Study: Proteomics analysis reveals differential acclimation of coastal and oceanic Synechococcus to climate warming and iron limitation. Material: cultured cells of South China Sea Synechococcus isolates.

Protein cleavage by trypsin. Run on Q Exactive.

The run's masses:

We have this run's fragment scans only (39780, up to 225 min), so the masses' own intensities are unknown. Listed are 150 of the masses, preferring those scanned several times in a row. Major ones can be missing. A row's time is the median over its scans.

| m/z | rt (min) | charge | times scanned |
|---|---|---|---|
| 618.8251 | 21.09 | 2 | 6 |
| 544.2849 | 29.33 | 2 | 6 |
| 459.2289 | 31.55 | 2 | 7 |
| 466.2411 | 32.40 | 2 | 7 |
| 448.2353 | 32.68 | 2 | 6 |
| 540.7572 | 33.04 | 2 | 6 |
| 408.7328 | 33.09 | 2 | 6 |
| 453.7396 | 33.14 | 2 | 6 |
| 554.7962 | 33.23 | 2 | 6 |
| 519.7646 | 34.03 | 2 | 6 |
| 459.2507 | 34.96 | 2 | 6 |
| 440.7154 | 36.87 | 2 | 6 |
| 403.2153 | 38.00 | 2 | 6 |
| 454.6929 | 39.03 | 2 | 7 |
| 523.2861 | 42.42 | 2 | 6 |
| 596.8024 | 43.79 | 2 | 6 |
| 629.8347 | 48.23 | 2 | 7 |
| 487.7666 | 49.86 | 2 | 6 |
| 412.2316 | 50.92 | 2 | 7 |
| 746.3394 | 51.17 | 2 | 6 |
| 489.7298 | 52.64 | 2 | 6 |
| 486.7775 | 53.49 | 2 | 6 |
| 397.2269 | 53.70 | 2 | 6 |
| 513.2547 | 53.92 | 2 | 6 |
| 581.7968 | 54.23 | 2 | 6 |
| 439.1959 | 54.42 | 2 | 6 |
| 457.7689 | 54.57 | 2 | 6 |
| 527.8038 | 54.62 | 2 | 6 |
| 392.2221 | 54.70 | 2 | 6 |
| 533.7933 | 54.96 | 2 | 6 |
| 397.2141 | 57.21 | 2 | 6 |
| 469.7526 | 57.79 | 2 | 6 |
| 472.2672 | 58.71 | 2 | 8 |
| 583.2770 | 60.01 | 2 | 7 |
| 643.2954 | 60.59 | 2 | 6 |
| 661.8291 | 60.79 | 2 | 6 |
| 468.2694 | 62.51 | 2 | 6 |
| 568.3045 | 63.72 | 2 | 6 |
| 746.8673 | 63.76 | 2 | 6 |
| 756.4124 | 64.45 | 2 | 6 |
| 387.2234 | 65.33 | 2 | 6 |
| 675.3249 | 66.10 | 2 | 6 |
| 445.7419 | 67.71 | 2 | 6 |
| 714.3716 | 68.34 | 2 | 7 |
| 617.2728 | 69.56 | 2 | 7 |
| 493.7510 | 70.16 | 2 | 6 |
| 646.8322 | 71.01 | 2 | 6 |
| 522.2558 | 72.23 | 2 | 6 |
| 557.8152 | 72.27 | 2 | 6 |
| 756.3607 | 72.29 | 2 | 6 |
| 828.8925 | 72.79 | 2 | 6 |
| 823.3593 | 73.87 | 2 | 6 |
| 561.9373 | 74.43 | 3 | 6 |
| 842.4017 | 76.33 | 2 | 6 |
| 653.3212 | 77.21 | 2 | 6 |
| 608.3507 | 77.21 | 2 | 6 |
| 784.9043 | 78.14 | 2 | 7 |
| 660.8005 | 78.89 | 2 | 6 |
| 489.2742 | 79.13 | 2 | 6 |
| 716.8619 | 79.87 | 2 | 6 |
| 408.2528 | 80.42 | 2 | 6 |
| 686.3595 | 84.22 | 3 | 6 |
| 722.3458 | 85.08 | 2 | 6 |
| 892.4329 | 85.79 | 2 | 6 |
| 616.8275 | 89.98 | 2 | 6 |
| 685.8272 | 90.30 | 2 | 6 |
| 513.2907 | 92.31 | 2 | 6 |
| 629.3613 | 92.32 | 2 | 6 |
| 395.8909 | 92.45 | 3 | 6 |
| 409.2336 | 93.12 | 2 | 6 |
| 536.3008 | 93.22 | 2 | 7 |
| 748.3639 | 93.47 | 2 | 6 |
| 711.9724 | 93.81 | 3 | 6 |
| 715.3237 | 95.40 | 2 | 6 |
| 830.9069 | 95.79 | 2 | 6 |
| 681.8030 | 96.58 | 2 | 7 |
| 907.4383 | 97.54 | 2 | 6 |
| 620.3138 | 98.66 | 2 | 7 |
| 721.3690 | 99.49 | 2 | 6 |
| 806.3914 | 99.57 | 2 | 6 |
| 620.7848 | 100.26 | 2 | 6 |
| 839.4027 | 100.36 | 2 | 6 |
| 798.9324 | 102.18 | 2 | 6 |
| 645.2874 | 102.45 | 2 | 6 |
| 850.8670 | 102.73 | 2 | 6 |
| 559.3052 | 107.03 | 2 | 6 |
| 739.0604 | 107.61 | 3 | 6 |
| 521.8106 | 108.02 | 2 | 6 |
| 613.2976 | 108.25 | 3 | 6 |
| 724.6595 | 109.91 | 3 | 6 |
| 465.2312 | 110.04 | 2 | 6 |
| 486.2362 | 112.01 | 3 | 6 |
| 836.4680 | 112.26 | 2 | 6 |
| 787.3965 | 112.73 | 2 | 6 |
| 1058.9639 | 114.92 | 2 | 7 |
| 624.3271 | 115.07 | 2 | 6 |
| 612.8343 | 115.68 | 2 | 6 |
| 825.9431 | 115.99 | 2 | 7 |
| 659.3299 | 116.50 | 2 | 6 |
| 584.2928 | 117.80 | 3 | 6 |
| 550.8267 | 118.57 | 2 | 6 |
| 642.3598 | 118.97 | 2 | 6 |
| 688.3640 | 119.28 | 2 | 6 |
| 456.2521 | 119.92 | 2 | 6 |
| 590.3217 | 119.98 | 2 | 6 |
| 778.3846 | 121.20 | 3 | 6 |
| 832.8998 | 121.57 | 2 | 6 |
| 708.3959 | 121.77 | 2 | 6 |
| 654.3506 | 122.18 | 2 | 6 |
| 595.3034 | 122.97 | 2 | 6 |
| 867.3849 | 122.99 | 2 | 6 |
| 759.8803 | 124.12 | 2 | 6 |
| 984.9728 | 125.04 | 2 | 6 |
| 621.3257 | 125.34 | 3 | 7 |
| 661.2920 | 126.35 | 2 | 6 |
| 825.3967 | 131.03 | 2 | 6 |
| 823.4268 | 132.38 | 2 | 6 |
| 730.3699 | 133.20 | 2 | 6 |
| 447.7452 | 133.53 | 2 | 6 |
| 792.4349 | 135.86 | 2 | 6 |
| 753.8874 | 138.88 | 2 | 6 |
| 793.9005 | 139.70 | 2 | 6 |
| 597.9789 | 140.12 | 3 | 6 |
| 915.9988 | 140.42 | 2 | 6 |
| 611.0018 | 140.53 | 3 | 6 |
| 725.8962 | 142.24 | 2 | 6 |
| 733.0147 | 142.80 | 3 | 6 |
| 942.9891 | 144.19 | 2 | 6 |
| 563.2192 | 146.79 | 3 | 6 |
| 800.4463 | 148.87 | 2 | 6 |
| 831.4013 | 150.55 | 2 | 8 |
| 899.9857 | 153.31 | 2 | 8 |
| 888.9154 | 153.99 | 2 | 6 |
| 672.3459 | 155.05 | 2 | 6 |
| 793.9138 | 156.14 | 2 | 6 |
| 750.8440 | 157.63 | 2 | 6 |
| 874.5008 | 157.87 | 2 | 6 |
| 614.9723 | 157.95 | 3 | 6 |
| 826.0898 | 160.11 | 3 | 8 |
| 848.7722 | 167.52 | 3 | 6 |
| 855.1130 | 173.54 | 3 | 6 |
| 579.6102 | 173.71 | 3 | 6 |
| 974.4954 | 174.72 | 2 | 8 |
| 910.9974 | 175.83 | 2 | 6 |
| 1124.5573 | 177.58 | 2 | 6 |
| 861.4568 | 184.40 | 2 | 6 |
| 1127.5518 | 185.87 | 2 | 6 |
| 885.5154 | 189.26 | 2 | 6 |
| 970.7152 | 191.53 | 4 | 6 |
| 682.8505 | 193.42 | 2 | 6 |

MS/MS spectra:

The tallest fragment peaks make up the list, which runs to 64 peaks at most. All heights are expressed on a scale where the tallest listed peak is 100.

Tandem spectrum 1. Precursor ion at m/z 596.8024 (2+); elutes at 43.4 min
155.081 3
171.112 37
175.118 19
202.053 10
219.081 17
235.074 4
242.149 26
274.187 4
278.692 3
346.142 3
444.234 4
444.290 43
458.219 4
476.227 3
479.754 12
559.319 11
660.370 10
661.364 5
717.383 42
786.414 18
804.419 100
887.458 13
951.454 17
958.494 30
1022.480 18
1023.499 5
Peptide: AVAM[+15.9949]SGTDGLVR
P(correct): 99%
Also possible: n/a
Annotated peaks:
175.118 → y1
274.187 → y2
444.290 → y4
559.319 → y5
660.370 → y6
717.383 → y7
804.419 → y8
951.454 → y9
476.227 → y9++
1022.480 → y10
171.112 → b2
242.149 → b3
786.414 → y8-H2O
887.458 → y9-CH4SO
444.234 → y9-CH4SO++
958.494 → y10-CH4SO
219.081 → int. AM[+15.9949]
235.074 → int. M[+15.9949]S

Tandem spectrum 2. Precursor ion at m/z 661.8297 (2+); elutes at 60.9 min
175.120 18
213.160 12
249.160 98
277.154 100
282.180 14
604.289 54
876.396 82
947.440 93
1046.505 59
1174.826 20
Peptide: LYVAGNTPNSMR
P(correct): 90%
Also possible: n/a
Annotated peaks:
175.120 → y1
604.289 → y5
876.396 → y8
947.440 → y9
1046.505 → y10
277.154 → b2
249.160 → a2

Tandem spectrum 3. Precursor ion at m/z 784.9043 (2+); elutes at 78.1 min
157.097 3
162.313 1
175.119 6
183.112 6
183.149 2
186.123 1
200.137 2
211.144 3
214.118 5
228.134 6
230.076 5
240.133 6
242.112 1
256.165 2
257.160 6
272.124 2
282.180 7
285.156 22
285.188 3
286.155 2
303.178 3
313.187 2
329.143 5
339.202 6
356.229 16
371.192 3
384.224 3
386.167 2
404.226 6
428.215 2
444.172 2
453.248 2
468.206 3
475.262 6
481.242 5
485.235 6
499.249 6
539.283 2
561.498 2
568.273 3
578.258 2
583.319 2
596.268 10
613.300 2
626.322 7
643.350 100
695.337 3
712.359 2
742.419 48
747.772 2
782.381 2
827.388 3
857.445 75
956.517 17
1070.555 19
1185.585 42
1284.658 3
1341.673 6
Peptide: AGVGVDNVDVPAATQR
P(correct): 99%
Also possible: n/a
Annotated peaks:
175.119 → y1
303.178 → y2
404.226 → y3
475.262 → y4
643.350 → y6
742.419 → y7
857.445 → y8
956.517 → y9
1070.555 → y10
1185.585 → y11
1284.658 → y12
1341.673 → y13
228.134 → b3
285.156 → b4
384.224 → b5
499.249 → b6
613.300 → b7
712.359 → b8
827.388 → b9
626.322 → y6-NH3
481.242 → b6-H2O
596.268 → b7-NH3
695.337 → b8-NH3
200.137 → a3
257.160 → a4
356.229 → a5
157.097 → int. GV
186.123 → int. NV-CO
214.118 → int. NV
230.076 → int. DN
240.133 → int. PAA
256.165 → int. VGV
272.124 → int. GVD
313.187 → int. GVGV
329.143 → int. VDN
339.202 → int. VPAA
371.192 → int. VGVD
386.167 → int. GVDN
428.215 → int. VDNV
444.172 → int. DNVD

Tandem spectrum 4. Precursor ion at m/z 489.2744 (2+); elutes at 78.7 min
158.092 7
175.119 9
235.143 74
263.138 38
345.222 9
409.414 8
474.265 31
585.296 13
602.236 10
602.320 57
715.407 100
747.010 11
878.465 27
Peptide: VYLQEIGR
P(correct): 99%
Also possible: n/a
Annotated peaks:
175.119 → y1
345.222 → y3
474.265 → y4
602.320 → y5
715.407 → y6
878.465 → y7
263.138 → b2
158.092 → y1-NH3
585.296 → y5-NH3
235.143 → a2

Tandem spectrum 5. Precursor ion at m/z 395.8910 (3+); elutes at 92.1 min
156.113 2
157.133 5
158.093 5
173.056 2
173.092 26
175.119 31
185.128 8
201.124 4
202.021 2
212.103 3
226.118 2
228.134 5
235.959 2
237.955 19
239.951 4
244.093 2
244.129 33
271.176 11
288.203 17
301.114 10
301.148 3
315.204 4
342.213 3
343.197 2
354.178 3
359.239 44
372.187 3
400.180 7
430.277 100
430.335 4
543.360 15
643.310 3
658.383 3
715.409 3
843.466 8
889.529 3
Peptide: TAAVGAGDIAALR
P(correct): 99%
Also possible: n/a
Annotated peaks:
175.119 → y1
288.203 → y2
359.239 → y3
430.277 → y4
543.360 → y5
658.383 → y6
715.409 → y7
843.466 → y9
173.092 → b2
244.129 → b3
343.197 → b4
643.310 → b8
158.093 → y1-NH3
271.176 → y2-NH3
342.213 → y3-NH3
226.118 → b3-H2O
315.204 → a4
157.133 → int. IA-CO
173.056 → int. GD
185.128 → int. IA
228.134 → int. AVG
244.093 → int. AGD
301.114 → int. GAGD

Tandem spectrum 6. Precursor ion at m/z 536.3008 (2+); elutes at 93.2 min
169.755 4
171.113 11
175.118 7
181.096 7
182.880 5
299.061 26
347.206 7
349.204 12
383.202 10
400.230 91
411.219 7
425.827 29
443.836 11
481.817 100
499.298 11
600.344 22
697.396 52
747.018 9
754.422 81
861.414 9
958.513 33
Peptide: LGFGPTVPGAR
P(correct): 99%
Also possible: n/a
Annotated peaks:
175.118 → y1
400.230 → y4
499.298 → y5
600.344 → y6
697.396 → y7
349.204 → y7++
754.422 → y8
958.513 → y10
171.113 → b2
383.202 → y4-NH3

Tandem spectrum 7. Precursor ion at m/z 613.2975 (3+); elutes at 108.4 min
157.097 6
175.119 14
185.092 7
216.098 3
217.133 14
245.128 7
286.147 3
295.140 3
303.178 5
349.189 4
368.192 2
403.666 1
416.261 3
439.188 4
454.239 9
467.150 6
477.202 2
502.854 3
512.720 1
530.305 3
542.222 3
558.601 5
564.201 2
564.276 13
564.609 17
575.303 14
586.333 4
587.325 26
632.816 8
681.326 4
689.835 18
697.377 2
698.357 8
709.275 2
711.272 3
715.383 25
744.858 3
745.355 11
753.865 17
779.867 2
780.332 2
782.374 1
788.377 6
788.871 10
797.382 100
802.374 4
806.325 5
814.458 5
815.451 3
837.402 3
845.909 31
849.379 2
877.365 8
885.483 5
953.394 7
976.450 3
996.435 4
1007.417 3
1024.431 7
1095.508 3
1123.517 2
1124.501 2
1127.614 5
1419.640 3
Peptide: FPSQNDLEAVQGNIQR with a sodium ion in place of a proton (+21.982 Da); the site is not settled
P(correct): 90%
Also possible: n/a
Annotated peaks:
175.119 → y1
303.178 → y2
416.261 → y3
530.305 → y4
587.325 → y5
715.383 → y6
814.458 → y7
885.483 → y8
575.303 → y10++
632.816 → y11++
689.835 → y12++
753.865 → y13++
797.382 → y14++
845.909 → y15++
564.276 → y15+++
245.128 → b2
802.374 → b7
953.394 → b8
1024.431 → b9
286.147 → y2-NH3
698.357 → y6-NH3
681.326 → y12-NH3++
744.858 → y13-H2O++
745.355 → y13-NH3++
788.377 → y14-H2O++
788.871 → y14-NH3++
837.402 → y15-NH3++
1007.417 → b9-NH3
217.133 → a2
996.435 → a9
157.097 → int. PS-CO
185.092 → int. PS
216.098 → int. SQ
542.222 → int. PSQND
564.609 → y15+++ iso1

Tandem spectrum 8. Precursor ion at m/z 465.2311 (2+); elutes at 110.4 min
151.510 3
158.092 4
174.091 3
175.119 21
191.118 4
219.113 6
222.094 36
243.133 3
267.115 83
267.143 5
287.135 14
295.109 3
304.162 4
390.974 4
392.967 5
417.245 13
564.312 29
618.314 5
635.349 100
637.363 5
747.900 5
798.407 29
Peptide: MYAFLER
P(correct): 99%
Also possible: n/a
Annotated peaks:
175.119 → y1
304.162 → y2
417.245 → y3
564.312 → y4
635.349 → y5
798.407 → y6
295.109 → b2
158.092 → y1-NH3
287.135 → y2-NH3
267.115 → a2
191.118 → int. AF-CO
219.113 → int. AF
243.133 → int. LE

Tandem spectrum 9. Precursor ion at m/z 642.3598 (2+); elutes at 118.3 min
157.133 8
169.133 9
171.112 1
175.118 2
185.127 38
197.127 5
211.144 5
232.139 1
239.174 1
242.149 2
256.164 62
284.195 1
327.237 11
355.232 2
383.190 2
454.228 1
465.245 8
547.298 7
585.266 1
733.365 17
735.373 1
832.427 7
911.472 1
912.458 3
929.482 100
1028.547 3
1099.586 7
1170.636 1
Peptide: IAAVPVGEAMLGR
P(correct): 99%
Also possible: n/a
Annotated peaks:
175.118 → y1
232.139 → y2
547.298 → y5
733.365 → y7
832.427 → y8
929.482 → y9
465.245 → y9++
1028.547 → y10
1099.586 → y11
185.127 → b2
256.164 → b3
355.232 → b4
911.472 → y9-H2O
912.458 → y9-NH3
157.133 → a2
327.237 → a4
169.133 → int. VP-CO
171.112 → int. AV
197.127 → int. VP
242.149 → int. AAV
383.190 → int. PVGE
454.228 → int. PVGEA
585.266 → int. PVGEAM

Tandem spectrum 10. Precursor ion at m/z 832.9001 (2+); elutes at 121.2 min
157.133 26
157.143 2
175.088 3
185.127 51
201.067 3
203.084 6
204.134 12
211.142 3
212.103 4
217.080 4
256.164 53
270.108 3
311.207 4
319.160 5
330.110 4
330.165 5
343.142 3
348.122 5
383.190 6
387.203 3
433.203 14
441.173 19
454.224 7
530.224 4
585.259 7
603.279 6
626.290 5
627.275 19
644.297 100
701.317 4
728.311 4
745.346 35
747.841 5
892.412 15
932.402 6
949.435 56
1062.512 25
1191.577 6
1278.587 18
Peptide: AIAMSELGFTPNNDGK
P(correct): 99%
Also possible: n/a
Annotated peaks:
204.134 → y2
319.160 → y3
433.203 → y4
644.297 → y6
745.346 → y7
892.412 → y8
949.435 → y9
1062.512 → y10
1278.587 → y12
185.127 → b2
256.164 → b3
387.203 → b4
603.279 → b6
530.224 → y5-NH3
626.290 → y6-H2O
627.275 → y6-NH3
932.402 → y9-NH3
157.133 → a2
175.088 → int. AM-CO
203.084 → int. AM
212.103 → int. PN
217.080 → int. SE
330.110 → int. MSE-H2O
330.165 → int. SEL
348.122 → int. MSE
441.173 → int. PNND

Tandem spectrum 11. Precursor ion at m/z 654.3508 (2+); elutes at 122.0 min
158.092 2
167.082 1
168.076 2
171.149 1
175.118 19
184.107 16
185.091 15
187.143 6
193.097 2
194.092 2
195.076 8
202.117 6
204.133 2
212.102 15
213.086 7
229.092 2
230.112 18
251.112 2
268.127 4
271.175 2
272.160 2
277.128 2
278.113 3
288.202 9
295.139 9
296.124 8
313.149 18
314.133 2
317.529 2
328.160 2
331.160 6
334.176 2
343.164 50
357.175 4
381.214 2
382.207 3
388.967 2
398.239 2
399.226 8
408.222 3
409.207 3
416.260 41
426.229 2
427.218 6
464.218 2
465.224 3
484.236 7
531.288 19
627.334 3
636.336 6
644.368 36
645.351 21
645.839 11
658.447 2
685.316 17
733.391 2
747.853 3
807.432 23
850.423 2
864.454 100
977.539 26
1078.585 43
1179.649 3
Peptide: QTTLGYIDQLR
P(correct): 99%
Also possible: n/a
Annotated peaks:
175.118 → y1
288.202 → y2
416.260 → y3
531.288 → y4
644.368 → y5
807.432 → y6
864.454 → y7
977.539 → y8
1078.585 → y9
230.112 → b2
331.160 → b3
158.092 → y1-NH3
271.175 → y2-NH3
212.102 → b2-H2O
213.086 → b2-NH3
313.149 → b3-H2O
314.133 → b3-NH3
426.229 → b4-H2O
427.218 → b4-NH3
484.236 → b5-NH3
202.117 → a2
645.839 → precursor-NH3++
272.160 → int. TLG
334.176 → int. LGY
357.175 → int. IDQ

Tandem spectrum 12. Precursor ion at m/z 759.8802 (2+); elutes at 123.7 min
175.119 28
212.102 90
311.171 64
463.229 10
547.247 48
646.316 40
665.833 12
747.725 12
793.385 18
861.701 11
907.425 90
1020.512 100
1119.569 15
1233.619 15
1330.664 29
Peptide: STPNVINFVGAEDR
P(correct): 99%
Also possible: n/a
Annotated peaks:
175.119 → y1
547.247 → y5
646.316 → y6
793.385 → y7
907.425 → y8
1020.512 → y9
1119.569 → y10
1233.619 → y11
1330.664 → y12
665.833 → y12++
212.102 → int. PN
311.171 → int. PNV

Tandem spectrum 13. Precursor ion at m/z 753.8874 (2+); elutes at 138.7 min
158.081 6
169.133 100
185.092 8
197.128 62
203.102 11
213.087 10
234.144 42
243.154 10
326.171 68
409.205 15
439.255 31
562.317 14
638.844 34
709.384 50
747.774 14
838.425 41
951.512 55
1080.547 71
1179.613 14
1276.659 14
Peptide: ETPVELEFSQISK
P(correct): 99%
Also possible: n/a
Annotated peaks:
234.144 → y2
562.317 → y5
709.384 → y6
838.425 → y7
951.512 → y8
1080.547 → y9
1179.613 → y10
1276.659 → y11
638.844 → y11++
213.087 → b2-H2O
409.205 → b4-H2O
203.102 → a2
169.133 → int. PV-CO
197.128 → int. PV
326.171 → int. PVE
439.255 → int. PVEL

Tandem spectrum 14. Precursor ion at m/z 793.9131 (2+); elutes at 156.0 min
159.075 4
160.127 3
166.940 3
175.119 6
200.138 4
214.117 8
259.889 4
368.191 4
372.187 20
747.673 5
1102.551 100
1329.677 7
Peptide: SAVNIPGLSAEIMER
P(correct): 90%
Also possible: n/a
Annotated peaks:
175.119 → y1
1102.551 → y10
1329.677 → y12
159.075 → b2
372.187 → b4
214.117 → int. VN

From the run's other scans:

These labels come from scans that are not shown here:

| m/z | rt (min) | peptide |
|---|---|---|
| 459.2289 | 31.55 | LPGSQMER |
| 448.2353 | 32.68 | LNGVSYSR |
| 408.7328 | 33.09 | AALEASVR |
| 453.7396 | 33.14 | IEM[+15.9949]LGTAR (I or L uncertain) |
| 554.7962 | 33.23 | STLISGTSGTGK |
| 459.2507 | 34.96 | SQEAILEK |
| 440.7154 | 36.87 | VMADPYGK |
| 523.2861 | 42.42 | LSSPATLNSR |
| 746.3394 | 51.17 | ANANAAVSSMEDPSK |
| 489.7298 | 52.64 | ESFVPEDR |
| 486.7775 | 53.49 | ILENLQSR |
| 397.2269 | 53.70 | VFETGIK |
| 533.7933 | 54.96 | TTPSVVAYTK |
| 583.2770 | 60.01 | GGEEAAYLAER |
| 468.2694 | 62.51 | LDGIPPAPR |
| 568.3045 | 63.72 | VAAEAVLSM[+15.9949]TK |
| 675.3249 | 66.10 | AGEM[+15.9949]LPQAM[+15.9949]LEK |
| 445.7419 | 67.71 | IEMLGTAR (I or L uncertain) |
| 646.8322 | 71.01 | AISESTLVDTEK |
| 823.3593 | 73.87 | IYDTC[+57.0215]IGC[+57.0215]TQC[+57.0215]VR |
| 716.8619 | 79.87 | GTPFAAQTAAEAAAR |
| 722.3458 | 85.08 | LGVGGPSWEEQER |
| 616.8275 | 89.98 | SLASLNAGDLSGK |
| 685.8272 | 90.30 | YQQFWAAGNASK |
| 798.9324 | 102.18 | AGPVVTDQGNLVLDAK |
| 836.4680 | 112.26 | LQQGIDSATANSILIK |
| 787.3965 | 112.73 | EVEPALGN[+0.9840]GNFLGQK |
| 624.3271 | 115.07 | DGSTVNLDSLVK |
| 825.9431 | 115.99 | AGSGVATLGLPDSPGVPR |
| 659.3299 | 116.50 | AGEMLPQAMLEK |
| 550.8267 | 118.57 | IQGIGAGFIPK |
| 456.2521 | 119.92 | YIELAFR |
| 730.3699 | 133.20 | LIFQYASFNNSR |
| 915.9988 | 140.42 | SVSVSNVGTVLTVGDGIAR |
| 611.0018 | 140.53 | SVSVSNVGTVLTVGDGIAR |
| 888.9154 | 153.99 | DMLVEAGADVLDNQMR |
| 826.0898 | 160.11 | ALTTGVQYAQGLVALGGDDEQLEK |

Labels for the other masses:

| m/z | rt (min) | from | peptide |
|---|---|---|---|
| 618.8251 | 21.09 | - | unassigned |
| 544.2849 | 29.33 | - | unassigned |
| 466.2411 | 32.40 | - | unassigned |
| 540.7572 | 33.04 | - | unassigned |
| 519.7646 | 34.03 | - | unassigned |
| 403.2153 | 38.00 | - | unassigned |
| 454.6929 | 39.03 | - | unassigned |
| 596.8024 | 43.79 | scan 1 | AVAM[+15.9949]SGTDGLVR |
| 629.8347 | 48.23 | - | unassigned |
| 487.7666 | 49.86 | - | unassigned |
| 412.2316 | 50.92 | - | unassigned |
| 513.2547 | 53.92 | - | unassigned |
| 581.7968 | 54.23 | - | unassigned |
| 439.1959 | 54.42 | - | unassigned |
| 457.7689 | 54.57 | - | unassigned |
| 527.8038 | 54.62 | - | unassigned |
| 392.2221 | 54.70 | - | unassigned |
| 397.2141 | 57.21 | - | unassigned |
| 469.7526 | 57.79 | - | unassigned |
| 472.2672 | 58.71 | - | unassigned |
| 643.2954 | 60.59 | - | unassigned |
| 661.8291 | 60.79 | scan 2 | LYVAGNTPNSMR |
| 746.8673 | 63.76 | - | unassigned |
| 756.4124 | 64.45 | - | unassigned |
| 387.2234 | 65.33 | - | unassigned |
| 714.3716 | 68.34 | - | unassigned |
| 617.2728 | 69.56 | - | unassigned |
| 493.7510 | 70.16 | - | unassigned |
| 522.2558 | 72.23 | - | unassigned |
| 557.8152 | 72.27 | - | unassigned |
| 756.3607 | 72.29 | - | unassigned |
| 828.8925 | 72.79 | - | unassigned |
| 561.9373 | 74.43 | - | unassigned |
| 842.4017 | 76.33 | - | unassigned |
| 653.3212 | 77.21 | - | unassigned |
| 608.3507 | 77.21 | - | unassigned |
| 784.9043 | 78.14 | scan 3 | AGVGVDNVDVPAATQR |
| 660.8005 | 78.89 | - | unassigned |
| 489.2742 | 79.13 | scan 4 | VYLQEIGR |
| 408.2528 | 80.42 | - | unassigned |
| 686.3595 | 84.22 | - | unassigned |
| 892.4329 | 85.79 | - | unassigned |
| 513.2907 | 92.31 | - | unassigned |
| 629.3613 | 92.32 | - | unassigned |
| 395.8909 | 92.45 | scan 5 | TAAVGAGDIAALR |
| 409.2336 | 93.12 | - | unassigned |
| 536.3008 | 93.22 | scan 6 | LGFGPTVPGAR |
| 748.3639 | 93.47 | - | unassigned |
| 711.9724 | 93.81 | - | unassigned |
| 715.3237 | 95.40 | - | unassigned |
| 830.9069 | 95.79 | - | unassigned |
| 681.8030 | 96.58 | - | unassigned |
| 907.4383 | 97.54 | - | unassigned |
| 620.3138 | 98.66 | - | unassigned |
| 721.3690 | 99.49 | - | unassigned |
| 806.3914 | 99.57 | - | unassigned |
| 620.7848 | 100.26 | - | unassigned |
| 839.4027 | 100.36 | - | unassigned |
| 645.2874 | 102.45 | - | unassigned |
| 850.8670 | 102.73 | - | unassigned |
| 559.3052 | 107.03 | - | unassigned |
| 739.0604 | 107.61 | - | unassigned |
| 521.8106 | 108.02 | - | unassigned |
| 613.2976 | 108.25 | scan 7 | FPSQNDLEAVQGNIQR plus a sodium ion in place of a proton (+21.982 Da), site not determined |
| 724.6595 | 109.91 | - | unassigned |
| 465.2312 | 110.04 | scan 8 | MYAFLER |
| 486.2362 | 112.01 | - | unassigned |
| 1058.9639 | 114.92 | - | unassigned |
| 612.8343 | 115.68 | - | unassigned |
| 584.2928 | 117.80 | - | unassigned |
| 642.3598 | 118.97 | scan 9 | IAAVPVGEAMLGR |
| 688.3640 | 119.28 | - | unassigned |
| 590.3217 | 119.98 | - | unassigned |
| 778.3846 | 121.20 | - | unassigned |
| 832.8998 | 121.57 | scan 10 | AIAMSELGFTPNNDGK |
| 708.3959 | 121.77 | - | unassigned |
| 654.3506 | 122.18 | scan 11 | QTTLGYIDQLR |
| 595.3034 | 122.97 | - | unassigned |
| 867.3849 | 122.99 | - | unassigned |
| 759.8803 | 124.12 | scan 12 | STPNVINFVGAEDR |
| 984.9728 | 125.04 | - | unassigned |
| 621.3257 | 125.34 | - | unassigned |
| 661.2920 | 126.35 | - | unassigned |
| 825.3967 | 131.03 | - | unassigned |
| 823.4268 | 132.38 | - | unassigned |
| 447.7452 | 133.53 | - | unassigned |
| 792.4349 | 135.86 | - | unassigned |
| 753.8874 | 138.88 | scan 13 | ETPVELEFSQISK |
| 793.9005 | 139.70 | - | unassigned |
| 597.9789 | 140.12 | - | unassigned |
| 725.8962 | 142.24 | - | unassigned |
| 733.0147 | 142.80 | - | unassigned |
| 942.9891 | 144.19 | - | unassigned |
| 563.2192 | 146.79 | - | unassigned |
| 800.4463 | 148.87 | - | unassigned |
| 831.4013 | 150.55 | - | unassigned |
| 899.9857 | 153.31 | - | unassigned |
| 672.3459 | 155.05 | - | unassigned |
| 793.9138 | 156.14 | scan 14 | SAVNIPGLSAEIMER |
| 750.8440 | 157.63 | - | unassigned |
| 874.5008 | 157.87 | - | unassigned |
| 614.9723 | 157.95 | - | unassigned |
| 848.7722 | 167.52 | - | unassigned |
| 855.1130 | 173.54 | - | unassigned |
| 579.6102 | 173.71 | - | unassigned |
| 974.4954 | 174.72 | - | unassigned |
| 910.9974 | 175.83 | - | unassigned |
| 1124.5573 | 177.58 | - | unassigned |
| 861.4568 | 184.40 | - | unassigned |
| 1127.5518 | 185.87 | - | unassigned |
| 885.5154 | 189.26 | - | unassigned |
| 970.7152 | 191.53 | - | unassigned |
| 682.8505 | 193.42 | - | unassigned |